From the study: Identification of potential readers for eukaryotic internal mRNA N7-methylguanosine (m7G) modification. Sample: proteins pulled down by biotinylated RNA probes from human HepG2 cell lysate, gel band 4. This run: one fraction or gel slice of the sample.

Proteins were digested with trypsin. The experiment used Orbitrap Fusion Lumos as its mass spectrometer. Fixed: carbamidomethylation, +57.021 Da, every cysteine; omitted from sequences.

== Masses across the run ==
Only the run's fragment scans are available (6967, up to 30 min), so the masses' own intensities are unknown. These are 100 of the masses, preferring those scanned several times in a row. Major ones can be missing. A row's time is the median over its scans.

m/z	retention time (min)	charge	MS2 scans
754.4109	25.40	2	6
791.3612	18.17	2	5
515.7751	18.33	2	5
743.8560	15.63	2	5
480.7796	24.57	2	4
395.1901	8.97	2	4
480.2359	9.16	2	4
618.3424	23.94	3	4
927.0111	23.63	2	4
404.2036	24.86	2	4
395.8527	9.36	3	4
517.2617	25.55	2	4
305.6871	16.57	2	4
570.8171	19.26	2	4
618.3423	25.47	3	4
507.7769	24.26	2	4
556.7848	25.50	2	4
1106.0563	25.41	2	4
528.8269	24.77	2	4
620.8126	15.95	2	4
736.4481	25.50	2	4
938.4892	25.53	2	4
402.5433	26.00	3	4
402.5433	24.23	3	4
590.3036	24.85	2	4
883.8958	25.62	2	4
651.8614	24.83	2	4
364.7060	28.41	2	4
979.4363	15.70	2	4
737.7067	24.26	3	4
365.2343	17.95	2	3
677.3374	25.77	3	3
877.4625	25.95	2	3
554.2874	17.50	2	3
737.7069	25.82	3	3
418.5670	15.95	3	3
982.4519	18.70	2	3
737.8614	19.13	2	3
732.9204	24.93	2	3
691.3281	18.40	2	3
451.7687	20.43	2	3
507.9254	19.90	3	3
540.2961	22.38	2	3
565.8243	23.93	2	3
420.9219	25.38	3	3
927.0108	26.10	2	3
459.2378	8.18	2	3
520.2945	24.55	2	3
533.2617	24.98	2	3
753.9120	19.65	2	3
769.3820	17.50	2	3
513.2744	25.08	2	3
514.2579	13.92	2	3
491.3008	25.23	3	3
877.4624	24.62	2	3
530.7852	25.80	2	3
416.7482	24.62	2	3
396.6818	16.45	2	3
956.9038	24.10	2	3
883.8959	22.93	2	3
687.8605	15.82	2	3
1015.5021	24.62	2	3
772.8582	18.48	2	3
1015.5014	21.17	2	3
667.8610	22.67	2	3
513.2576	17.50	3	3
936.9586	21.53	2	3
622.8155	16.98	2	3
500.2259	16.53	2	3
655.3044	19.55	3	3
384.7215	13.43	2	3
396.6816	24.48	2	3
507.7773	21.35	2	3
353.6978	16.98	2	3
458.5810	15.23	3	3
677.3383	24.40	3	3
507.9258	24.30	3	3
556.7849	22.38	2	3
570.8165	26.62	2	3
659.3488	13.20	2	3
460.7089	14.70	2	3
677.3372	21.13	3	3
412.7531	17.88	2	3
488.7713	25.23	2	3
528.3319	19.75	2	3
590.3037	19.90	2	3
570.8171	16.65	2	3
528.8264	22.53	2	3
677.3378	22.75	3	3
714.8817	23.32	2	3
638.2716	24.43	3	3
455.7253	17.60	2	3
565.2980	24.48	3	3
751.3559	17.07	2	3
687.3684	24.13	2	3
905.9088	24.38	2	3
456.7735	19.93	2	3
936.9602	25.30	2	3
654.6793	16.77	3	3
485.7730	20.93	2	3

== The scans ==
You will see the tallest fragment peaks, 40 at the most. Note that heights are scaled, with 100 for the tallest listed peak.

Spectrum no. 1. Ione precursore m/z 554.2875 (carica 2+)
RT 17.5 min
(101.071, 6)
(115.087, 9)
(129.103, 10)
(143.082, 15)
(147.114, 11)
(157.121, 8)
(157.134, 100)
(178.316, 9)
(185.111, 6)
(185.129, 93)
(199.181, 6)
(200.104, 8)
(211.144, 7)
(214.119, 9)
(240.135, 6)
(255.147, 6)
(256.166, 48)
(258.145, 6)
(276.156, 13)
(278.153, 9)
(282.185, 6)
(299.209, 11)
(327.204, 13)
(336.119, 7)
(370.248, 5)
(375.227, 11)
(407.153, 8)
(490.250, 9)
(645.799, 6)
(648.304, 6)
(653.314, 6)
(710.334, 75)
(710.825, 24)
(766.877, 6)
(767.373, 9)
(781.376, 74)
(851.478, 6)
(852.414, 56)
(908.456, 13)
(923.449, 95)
Assignment: ALAAAGYDVEK
Confidence: firm
Next best: n/a
Protein: Histone H1.4 (H1-4, P10412) (or a close relative)
Ion assignments:
- y1, 147.11
- y2, 276.16
- y3, 375.23
- y4, 490.25
- y5, 653.31
- y6, 710.33
- y7, 781.38
- y8, 852.41
- y9, 923.45
- b2, 185.13
- b3, 256.17
- b4, 327.20
- y1-H2O, 129.10
- y2-H2O, 258.15
- a2, 157.13
- a4, 299.21
- int. AA-CO, 115.09
- int. AA, 143.08
- int. AAG, 200.10
- int. AAA, 214.12
- int. GYD, 336.12

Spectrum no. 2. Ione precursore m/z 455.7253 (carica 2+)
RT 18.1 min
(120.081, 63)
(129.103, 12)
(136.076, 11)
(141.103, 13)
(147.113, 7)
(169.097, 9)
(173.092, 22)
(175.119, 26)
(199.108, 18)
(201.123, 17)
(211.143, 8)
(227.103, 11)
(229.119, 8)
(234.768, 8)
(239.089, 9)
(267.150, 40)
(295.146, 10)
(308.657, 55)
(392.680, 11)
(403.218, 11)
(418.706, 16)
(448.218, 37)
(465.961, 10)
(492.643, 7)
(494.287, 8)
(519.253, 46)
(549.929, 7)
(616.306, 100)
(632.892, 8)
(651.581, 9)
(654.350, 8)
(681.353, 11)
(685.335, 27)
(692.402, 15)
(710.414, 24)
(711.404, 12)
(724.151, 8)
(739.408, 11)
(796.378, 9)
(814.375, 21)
Assignment: FFPASADR
Confidence: good
Next best: n/a
Protein: Protein disulfide-isomerase (P4HB, P07237)
Ion assignments:
- y1, 175.12
- y4, 448.22
- y5, 519.25
- y6, 616.31
- y6^2+, 308.66
- b2, 295.15
- a2, 267.15
- int. PA-CO, 141.10
- int. PA, 169.10
- F immonium, 120.08

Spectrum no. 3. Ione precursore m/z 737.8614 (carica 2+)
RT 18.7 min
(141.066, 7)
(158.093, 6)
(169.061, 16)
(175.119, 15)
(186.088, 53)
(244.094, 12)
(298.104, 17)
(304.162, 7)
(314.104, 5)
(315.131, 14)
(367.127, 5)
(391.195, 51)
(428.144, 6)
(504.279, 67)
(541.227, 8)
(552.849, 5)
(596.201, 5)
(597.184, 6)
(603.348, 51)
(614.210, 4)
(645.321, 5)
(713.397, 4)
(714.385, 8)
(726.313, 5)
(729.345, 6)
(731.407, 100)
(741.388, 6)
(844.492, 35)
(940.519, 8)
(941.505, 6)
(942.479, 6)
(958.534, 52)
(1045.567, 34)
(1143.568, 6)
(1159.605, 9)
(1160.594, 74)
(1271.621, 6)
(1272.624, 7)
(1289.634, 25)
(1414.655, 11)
Assignment: ANEN(deam)SNIQVLSER
Confidence: firm
Next best: n/a
Protein: Pre-mRNA 3'-end-processing factor FIP1 (FIP1L1, Q6UN15)
Ion assignments:
- y1, 175.12
- y2, 304.16
- y3, 391.20
- y4, 504.28
- y5, 603.35
- y6, 731.41
- y7, 844.49
- y8, 958.53
- y9, 1045.57
- y10, 1160.59
- y11, 1289.63
- y11^2+, 645.32
- b2, 186.09
- b3, 315.13
- y6-H2O, 713.40
- y6-NH3, 714.39
- y8-H2O, 940.52
- y8-NH3, 941.51
- y10-NH3, 1143.57
- y11-H2O, 1271.62
- b2-NH3, 169.06
- b3-NH3, 298.10
- b6-NH3, 614.21
- b7-H2O, 726.31
- a2, 158.09
- prec-NH3^2+, 729.35
- int. NE, 244.09
- y11-H2O iso1, 1272.62

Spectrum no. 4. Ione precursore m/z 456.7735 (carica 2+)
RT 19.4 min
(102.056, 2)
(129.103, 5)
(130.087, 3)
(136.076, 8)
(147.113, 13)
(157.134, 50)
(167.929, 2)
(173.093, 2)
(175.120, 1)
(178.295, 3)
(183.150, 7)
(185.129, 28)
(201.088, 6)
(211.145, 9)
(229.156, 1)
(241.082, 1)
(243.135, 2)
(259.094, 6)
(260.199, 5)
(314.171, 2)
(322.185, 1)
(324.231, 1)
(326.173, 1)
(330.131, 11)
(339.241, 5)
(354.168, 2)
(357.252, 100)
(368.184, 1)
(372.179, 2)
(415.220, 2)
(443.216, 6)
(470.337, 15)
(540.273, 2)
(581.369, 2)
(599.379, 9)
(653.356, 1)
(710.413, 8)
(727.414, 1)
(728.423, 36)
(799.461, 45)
Assignment: LAEEIPLK
Confidence: firm
Next best: n/a
Protein: Insulin-like growth factor 2 mRNA-binding protein 2 (IGF2BP2, Q9Y6M1)
Ion assignments:
- y1, 147.11
- y2, 260.20
- y3, 357.25
- y4, 470.34
- y5, 599.38
- y6, 728.42
- y7, 799.46
- b2, 185.13
- b3, 314.17
- b4, 443.22
- b6, 653.36
- y1-H2O, 129.10
- y1-NH3, 130.09
- y3-H2O, 339.24
- y5-H2O, 581.37
- y6-H2O, 710.41
- a2, 157.13
- a4, 415.22
- int. AE-CO, 173.09
- int. IP-CO, 183.15
- int. AE, 201.09
- int. IP, 211.15
- int. EE-H2O, 241.08
- int. EI, 243.14
- int. EE, 259.09
- int. IPL, 324.23
- int. AEE, 330.13
- int. EEI-H2O, 354.17
- int. EEI, 372.18
- E immonium, 102.06

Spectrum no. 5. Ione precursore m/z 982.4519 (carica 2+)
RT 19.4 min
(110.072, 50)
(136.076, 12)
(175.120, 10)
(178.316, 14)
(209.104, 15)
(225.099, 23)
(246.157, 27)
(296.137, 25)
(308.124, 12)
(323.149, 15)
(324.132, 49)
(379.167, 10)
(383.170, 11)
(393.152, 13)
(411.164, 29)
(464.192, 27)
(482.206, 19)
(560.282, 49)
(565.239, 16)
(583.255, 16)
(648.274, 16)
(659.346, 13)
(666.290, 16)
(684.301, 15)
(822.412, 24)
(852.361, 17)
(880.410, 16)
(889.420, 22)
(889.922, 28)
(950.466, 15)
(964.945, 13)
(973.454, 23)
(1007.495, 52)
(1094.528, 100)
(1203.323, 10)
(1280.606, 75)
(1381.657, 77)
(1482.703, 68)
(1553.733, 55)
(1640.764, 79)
Assignment: N(deam)AHSATTWSGQYVGGAEAR
Confidence: firm
Next best: n/a
Protein: Streptavidin (P22629, Streptomyces avidinii), a common contaminant
Ion assignments:
- y1, 175.12
- y2, 246.16
- y6, 560.28
- y7, 659.35
- y8, 822.41
- y9, 950.47
- y10, 1007.50
- y11, 1094.53
- y12, 1280.61
- y13, 1381.66
- y14, 1482.70
- y15, 1553.73
- y16, 1640.76
- y17^2+, 889.42
- b3, 324.13
- b4, 411.16
- b5, 482.21
- b6, 583.26
- b7, 684.30
- y17-H2O^2+, 880.41
- b4-H2O, 393.15
- b5-H2O, 464.19
- b6-H2O, 565.24
- b7-H2O, 666.29
- b8-H2O, 852.36
- a3, 296.14
- a4, 383.17
- prec-H2O^2+, 973.45
- int. AH, 209.10
- int. HS, 225.10
- H immonium, 110.07
- Y immonium, 136.08
- y17^2+ iso1, 889.92

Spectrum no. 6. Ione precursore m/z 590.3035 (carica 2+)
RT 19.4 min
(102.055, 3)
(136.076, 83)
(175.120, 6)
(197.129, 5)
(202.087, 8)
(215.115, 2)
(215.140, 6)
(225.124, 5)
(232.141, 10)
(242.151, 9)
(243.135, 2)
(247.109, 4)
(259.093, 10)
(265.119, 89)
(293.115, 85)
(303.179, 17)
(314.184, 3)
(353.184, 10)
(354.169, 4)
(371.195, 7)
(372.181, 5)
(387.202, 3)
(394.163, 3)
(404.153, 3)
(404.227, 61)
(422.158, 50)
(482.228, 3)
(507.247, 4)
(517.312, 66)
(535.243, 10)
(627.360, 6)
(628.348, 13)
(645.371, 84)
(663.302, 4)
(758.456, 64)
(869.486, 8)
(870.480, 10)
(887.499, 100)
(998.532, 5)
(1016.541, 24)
Assignment: YEELQITAGR
Confidence: firm
Next best: n/a
Protein: Keratin, type II cytoskeletal 1 (KRT1, P04264) (or a close relative), a common contaminant
Ion assignments:
- y1, 175.12
- y2, 232.14
- y3, 303.18
- y4, 404.23
- y5, 517.31
- y6, 645.37
- y7, 758.46
- y8, 887.50
- y9, 1016.54
- b2, 293.12
- b3, 422.16
- b4, 535.24
- b5, 663.30
- y2-NH3, 215.12
- y4-NH3, 387.20
- y6-H2O, 627.36
- y6-NH3, 628.35
- y6-H2O^2+, 314.18
- y8-H2O, 869.49
- y8-NH3, 870.48
- y9-H2O, 998.53
- a2, 265.12
- a3, 394.16
- a4, 507.25
- int. IT-H2O, 197.13
- int. IT, 215.14
- int. EL-H2O, 225.12
- int. LQ, 242.15
- int. EL, 243.14
- int. EE, 259.09
- int. ELQ-H2O, 353.18
- int. EEL-H2O, 354.17
- int. ELQ, 371.20
- int. EEL, 372.18
- E immonium, 102.06
- Y immonium, 136.08

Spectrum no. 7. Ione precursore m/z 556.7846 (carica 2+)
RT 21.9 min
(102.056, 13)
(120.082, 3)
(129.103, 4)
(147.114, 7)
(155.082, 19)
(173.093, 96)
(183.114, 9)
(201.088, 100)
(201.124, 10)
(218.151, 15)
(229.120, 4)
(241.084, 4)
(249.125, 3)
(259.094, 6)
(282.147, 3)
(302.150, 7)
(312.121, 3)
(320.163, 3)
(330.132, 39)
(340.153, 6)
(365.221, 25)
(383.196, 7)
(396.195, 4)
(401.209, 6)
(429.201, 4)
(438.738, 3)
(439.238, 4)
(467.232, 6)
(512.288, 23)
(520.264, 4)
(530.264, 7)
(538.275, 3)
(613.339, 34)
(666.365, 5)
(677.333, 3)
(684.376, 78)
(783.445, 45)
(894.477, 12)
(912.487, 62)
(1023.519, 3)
Assignment: AEEVATFFAK
Confidence: firm
Next best: n/a
Protein: DNA topoisomerase 1 (TOP1, P11387)
Ion assignments:
- y1, 147.11
- y2, 218.15
- y3, 365.22
- y4, 512.29
- y5, 613.34
- y6, 684.38
- y7, 783.45
- y8, 912.49
- b2, 201.09
- b3, 330.13
- b4, 429.20
- y1-H2O, 129.10
- y2-NH3, 201.12
- y6-H2O, 666.37
- y8-H2O, 894.48
- y9-H2O, 1023.52
- b3-H2O, 312.12
- a2, 173.09
- a4, 401.21
- int. EV, 229.12
- int. EE-H2O, 241.08
- int. TF, 249.13
- int. EE, 259.09
- int. ATF-H2O, 302.15
- int. ATF, 320.16
- int. TFF, 396.20
- int. ATFF, 467.23
- E immonium, 102.06
- F immonium, 120.08

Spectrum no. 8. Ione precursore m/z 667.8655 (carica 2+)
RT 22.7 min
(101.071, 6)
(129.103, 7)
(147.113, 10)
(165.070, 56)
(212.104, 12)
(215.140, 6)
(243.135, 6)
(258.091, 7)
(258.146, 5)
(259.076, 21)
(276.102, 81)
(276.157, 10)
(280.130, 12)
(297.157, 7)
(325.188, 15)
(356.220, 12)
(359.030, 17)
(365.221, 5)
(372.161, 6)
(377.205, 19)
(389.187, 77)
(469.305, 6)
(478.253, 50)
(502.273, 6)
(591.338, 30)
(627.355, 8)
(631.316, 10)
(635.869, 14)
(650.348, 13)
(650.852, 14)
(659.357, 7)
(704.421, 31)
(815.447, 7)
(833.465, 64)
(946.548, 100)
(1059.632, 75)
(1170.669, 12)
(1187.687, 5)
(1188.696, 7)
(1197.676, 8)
Assignment: M(ox)QLLEIITTEK
Confidence: firm
Next best: n/a
Protein: Trifunctional enzyme subunit alpha, mitochondrial (HADHA, P40939)
Ion assignments:
- y1, 147.11
- y2, 276.16
- y3, 377.21
- y4, 478.25
- y5, 591.34
- y6, 704.42
- y7, 833.47
- y8, 946.55
- y9, 1059.63
- y10, 1187.69
- b2, 276.10
- b3, 389.19
- b4, 502.27
- b5, 631.32
- y1-H2O, 129.10
- y2-H2O, 258.15
- y7-H2O, 815.45
- y10-NH3, 1170.67
- b2-CH4SO, 212.10
- b2-H2O, 258.09
- b2-NH3, 259.08
- b3-CH4SO, 325.19
- b3-NH3, 372.16
- prec-CH4SO^2+, 635.87
- prec-NH3^2+, 659.36
- int. IT, 215.14
- int. LE, 243.14
- int. LLE, 356.22
- int. LLEI, 469.31
- Q immonium, 101.07
- y10 iso1, 1188.70

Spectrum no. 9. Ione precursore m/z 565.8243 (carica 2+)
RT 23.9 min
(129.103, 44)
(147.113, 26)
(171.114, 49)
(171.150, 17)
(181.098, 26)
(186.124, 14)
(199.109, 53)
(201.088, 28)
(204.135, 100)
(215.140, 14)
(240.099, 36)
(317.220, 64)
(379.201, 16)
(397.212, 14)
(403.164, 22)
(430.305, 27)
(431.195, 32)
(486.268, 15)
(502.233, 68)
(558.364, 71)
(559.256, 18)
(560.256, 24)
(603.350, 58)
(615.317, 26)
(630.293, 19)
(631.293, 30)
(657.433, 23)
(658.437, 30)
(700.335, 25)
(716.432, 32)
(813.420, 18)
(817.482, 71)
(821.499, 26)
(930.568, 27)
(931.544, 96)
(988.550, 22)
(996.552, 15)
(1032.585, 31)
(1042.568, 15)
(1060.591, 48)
Assignment: EAITLSDLLR
Confidence: good
Next best: n/a
Protein: TATA box-binding protein-associated factor RNA polymerase I subunit B (TAF1B, Q53T94)
Ion assignments:
- y5, 603.35
- y6, 716.43
- y7, 817.48
- y8, 930.57
- b2, 201.09
- b4-H2O, 397.21

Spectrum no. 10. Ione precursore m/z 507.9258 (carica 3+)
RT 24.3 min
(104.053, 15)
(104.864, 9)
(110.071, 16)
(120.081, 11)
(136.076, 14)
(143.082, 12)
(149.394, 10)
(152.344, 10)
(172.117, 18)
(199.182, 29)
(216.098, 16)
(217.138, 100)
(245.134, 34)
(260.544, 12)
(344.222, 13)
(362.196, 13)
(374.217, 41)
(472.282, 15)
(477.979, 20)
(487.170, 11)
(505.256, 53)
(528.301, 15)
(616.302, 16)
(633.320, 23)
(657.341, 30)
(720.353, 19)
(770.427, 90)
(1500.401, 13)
Assignment: IIGHFYASQMAQR
Confidence: good
Next best: n/a
Protein: Insulin-like growth factor 2 mRNA-binding protein 1 (IGF2BP1, Q9NZI8)
Ion assignments:
- y3, 374.22
- y4, 505.26
- y5, 633.32
- y6, 720.35
- a2, 199.18
- M immonium, 104.05
- H immonium, 110.07
- F immonium, 120.08
- Y immonium, 136.08

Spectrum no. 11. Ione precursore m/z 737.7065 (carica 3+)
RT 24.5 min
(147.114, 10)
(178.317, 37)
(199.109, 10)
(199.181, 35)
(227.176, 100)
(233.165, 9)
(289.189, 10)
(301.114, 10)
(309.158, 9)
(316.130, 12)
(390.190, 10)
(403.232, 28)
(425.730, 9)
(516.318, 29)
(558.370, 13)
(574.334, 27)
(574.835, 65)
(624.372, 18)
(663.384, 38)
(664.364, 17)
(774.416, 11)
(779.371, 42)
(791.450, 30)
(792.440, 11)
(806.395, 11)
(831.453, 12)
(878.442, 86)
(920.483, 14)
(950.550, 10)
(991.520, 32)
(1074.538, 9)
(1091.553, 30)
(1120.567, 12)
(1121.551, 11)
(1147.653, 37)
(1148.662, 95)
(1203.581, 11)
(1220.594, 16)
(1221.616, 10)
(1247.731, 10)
Assignment: LGEHNIDVLEGNEQFINAAK
Confidence: firm
Next best: n/a
Protein: Trypsin (P00761, Sus scrofa), a common contaminant
Ion assignments:
- y1, 147.11
- y3, 289.19
- y4, 403.23
- y5, 516.32
- y6, 663.38
- y7, 791.45
- y8, 920.48
- y10, 1091.55
- y11, 1220.59
- b7, 779.37
- b7^2+, 390.19
- b8, 878.44
- b9, 991.52
- b10, 1120.57
- y7-NH3, 774.42
- y11-NH3, 1203.58
- int. EGN, 301.11

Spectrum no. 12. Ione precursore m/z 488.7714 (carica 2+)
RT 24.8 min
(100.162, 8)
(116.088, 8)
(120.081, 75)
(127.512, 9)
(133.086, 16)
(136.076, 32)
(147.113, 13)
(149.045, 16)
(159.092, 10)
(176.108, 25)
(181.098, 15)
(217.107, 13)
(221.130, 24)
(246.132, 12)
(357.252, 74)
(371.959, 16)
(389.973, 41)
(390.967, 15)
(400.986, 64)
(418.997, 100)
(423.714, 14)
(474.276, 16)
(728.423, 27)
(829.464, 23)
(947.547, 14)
Assignment: FTEEIPLK
Confidence: firm
Next best: n/a
Protein: Insulin-like growth factor 2 mRNA-binding protein 3 (IGF2BP3, O00425)
Ion assignments:
- y1, 147.11
- y3, 357.25
- y6, 728.42
- y7, 829.46
- a2, 221.13
- F immonium, 120.08

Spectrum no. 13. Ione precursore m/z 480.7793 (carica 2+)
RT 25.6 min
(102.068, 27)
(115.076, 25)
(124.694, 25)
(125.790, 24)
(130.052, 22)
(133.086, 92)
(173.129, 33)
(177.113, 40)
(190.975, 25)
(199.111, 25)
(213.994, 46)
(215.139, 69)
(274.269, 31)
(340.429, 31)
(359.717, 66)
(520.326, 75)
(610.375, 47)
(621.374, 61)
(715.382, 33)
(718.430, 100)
Assignment: ELPTVVFR
Confidence: good
Next best: n/a
Protein: Guanine nucleotide-binding protein-like 3 (GNL3, Q9BVP2)
Ion assignments:
- y4, 520.33
- y5, 621.37
- y6, 718.43
- y6^2+, 359.72
- a2, 215.14

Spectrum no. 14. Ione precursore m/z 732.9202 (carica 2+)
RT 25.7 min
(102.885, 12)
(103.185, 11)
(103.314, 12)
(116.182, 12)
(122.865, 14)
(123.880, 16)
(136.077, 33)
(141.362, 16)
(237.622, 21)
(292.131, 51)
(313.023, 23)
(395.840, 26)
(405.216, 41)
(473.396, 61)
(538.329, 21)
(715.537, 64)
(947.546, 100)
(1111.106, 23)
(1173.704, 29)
Assignment: YQILPLHSQIPR
Confidence: good
Next best: n/a
Protein: ATP-dependent RNA helicase A (DHX9, Q08211)
Ion assignments:
- y8, 947.55
- y10, 1173.70
- b2, 292.13
- b3, 405.22
- Y immonium, 136.08

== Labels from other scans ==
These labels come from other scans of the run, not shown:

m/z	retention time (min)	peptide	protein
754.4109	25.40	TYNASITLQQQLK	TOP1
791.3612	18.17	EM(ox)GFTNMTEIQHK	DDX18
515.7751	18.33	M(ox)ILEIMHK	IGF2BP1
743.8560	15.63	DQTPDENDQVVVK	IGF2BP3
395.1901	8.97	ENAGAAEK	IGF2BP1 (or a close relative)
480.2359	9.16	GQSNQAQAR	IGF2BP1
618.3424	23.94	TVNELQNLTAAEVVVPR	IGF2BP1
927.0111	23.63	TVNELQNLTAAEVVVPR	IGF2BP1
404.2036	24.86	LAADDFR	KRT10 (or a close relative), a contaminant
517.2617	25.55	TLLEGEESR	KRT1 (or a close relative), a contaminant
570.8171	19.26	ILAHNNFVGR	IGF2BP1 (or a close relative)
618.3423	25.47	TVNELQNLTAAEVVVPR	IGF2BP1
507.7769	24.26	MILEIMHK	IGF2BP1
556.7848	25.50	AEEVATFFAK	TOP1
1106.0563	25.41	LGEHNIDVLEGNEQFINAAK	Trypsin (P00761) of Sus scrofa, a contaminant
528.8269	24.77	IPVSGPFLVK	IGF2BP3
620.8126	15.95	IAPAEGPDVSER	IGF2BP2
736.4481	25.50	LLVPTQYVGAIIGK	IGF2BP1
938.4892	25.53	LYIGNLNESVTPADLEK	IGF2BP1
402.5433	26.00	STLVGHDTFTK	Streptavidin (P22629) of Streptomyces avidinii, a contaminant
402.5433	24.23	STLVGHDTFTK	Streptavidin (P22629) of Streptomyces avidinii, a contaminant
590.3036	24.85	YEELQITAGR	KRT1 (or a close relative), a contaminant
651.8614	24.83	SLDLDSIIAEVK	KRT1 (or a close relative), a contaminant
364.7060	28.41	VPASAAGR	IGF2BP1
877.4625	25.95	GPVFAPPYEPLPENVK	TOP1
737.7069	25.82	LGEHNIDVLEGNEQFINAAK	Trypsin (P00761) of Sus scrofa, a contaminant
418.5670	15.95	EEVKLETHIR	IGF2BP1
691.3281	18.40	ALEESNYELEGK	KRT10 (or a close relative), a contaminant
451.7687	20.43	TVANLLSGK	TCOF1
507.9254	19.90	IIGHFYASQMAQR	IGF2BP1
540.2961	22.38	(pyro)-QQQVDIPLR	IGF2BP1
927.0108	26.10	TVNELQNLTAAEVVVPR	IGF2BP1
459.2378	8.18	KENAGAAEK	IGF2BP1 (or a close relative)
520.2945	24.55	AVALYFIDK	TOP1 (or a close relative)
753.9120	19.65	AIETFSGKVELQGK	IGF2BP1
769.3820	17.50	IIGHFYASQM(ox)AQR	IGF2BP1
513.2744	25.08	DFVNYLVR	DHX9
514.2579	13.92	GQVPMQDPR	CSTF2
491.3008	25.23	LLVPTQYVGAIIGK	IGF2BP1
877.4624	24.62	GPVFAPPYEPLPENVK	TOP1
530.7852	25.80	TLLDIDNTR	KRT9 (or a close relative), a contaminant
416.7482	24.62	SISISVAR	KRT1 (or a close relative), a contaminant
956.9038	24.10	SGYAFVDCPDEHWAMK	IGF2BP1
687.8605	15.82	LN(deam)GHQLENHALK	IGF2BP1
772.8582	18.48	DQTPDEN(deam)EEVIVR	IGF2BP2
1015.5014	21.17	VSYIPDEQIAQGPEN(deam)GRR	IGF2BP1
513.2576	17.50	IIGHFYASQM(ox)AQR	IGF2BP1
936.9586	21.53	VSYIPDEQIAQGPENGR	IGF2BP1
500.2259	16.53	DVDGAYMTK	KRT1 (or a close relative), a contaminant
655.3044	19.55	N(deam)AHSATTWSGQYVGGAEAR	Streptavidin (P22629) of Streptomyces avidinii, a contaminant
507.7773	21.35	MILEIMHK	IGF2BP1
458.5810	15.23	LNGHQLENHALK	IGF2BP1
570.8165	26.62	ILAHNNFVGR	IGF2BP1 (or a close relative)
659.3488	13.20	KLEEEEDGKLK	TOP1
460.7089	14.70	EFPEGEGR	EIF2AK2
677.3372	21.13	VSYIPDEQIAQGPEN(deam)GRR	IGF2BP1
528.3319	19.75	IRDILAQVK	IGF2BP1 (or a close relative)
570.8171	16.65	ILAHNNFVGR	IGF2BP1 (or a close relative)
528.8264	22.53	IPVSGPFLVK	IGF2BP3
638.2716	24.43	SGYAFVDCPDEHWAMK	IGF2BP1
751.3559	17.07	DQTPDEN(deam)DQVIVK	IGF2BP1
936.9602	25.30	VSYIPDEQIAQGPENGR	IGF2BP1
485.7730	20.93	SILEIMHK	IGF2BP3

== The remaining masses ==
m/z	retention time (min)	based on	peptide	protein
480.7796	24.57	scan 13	ELPTVVFR	GNL3
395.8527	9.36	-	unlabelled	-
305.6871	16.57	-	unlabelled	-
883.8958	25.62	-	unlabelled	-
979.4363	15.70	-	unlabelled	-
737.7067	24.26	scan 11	LGEHNIDVLEGNEQFINAAK	Trypsin (P00761) of Sus scrofa, a contaminant
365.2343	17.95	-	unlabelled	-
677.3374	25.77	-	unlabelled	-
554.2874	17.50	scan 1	ALAAAGYDVEK	H1-4 (or a close relative)
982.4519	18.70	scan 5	N(deam)AHSATTWSGQYVGGAEAR	Streptavidin (P22629) of Streptomyces avidinii, a contaminant
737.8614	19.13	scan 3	ANEN(deam)SNIQVLSER	FIP1L1
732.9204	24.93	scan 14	YQILPLHSQIPR	DHX9
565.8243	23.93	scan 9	EAITLSDLLR	TAF1B
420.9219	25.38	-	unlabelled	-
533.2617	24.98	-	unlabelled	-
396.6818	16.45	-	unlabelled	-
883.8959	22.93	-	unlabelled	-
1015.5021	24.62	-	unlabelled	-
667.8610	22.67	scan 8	M(ox)QLLEIITTEK	HADHA
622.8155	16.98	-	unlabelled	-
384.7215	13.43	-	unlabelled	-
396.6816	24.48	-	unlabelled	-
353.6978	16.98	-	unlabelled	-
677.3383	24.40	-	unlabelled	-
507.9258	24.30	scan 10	IIGHFYASQMAQR	IGF2BP1
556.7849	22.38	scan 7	AEEVATFFAK	TOP1
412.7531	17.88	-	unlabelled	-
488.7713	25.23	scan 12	FTEEIPLK	IGF2BP3
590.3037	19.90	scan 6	YEELQITAGR	KRT1 (or a close relative), a contaminant
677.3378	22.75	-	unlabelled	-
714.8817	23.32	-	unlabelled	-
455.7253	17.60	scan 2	FFPASADR	P4HB
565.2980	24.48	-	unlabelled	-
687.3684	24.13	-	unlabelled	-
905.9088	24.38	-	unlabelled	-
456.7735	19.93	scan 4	LAEEIPLK	IGF2BP2
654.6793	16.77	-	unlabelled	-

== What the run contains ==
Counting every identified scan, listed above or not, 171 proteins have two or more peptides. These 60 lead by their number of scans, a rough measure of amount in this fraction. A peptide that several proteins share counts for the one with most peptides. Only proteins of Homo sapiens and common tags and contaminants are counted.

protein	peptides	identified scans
Insulin-like growth factor 2 mRNA-binding protein 1 (IGF2BP1, Q9NZI8)	87	495
DNA topoisomerase 1 (TOP1, P11387)	47	136
Keratin, type II cytoskeletal 1 (KRT1, P04264), a common contaminant	46	112
Insulin-like growth factor 2 mRNA-binding protein 3 (IGF2BP3, O00425)	39	107
Trypsin (P00761, Sus scrofa), a common contaminant	10	84
ATP-dependent RNA helicase A (DHX9, Q08211)	46	82
Streptavidin (P22629, Streptomyces avidinii), a common contaminant	7	82
Lysine-rich nucleolar protein 1 (KNOP1, Q1ED39)	43	81
Guanine nucleotide-binding protein-like 3 (GNL3, Q9BVP2)	38	75
Cleavage and polyadenylation specificity factor subunit 3 (CPSF3, Q9UKF6)	35	74
Heterogeneous nuclear ribonucleoprotein M (HNRNPM, P52272)	41	73
Insulin-like growth factor 2 mRNA-binding protein 2 (IGF2BP2, Q9Y6M1)	34	73
ATP-dependent RNA helicase DDX18 (DDX18, Q9NVP1)	29	69
Nucleolar protein 56 (NOP56, O00567)	39	66
Keratin, type I cytoskeletal 10 (KRT10, P13645), a common contaminant	31	63
Methylcrotonoyl-CoA carboxylase subunit alpha, mitochondrial (MCCC1, Q96RQ3)	26	60
ATP-dependent RNA helicase DHX15 (DHX15, O43143)	36	59
Replication protein A 70 kDa DNA-binding subunit (RPA1, P27694)	32	55
Keratin, type I cytoskeletal 9 (KRT9, P35527), a common contaminant	26	54
Propionyl-CoA carboxylase alpha chain, mitochondrial (PCCA, P05165)	37	53
Keratin, type II cytoskeletal 2 epidermal (KRT2, P35908), a common contaminant	34	53
Trifunctional enzyme subunit alpha, mitochondrial (HADHA, P40939)	30	50
Endoplasmic reticulum chaperone BiP (HSPA5, P11021)	31	48
TATA box-binding protein-associated factor RNA polymerase I subunit B (TAF1B, Q53T94)	30	47
Heat shock cognate 71 kDa protein (HSPA8, P11142)	24	46
60 kDa heat shock protein, mitochondrial (HSPD1, P10809)	30	45
Interferon-induced, double-stranded RNA-activated protein kinase (EIF2AK2, P19525)	26	45
Probable ATP-dependent RNA helicase DDX41 (DDX41, Q9UJV9)	34	44
Prolyl 4-hydroxylase subunit alpha-1 (P4HA1, P13674)	25	44
Ribosomal RNA processing protein 1 homolog B (RRP1B, Q14684)	34	43
Stress-70 protein, mitochondrial (HSPA9, P38646)	31	43
Methylcrotonoyl-CoA carboxylase beta chain, mitochondrial (MCCC2, Q9HCC0)	24	43
Protein disulfide-isomerase (P4HB, P07237)	29	42
Interleukin enhancer-binding factor 3 (ILF3, Q12906)	28	42
Pre-mRNA 3'-end-processing factor FIP1 (FIP1L1, Q6UN15)	21	41
Band 4.1-like protein 5 (EPB41L5, Q9HCM4)	24	38
Pyruvate carboxylase, mitochondrial (PC, P11498)	28	37
H/ACA ribonucleoprotein complex subunit DKC1 (DKC1, O60832)	26	36
Nucleolar transcription factor 1 (UBTF, P17480)	25	36
Pescadillo homolog (PES1, O00541)	26	35
Cell growth-regulating nucleolar protein (LYAR, Q9NX58)	21	34
X-ray repair cross-complementing protein 6 (XRCC6, P12956)	19	32
Treacle protein (TCOF1, Q13428)	24	30
Double-stranded RNA-binding protein Staufen homolog 1 (STAU1, O95793)	21	30
Spermatid perinuclear RNA-binding protein (STRBP, Q96SI9)	21	29
RNA polymerase I-specific transcription initiation factor RRN3 (RRN3, Q9NYV6)	21	29
TATA box-binding protein-associated factor RNA polymerase I subunit C (TAF1C, Q15572)	23	28
Keratin, type I cytoskeletal 14 (KRT14, P02533), a common contaminant	22	28
Histone H1.4 (H1-4, P10412)	13	28
RNA cytidine acetyltransferase (NAT10, Q9H0A0)	21	27
Nucleolar protein 58 (NOP58, Q9Y2X3)	19	26
Heterogeneous nuclear ribonucleoprotein U-like protein 1 (HNRNPUL1, Q9BUJ2)	16	26
Keratin, type II cytoskeletal 5 (KRT5, P13647), a common contaminant	21	25
Polyadenylate-binding protein 1 (PABPC1, P11940)	18	25
Junction plakoglobin (JUP, P14923)	19	24
Y-box-binding protein 1 (YBX1, P67809)	15	23
Acetyl-CoA carboxylase 1 (ACACA, Q13085)	21	22
APOBEC1 complementation factor (A1CF, Q9NQ94)	19	22
Heat shock 70 kDa protein 1A (HSPA1A, P0DMV8)	15	22
Something about silencing protein 10 (UTP3, Q9NQZ2)	12	21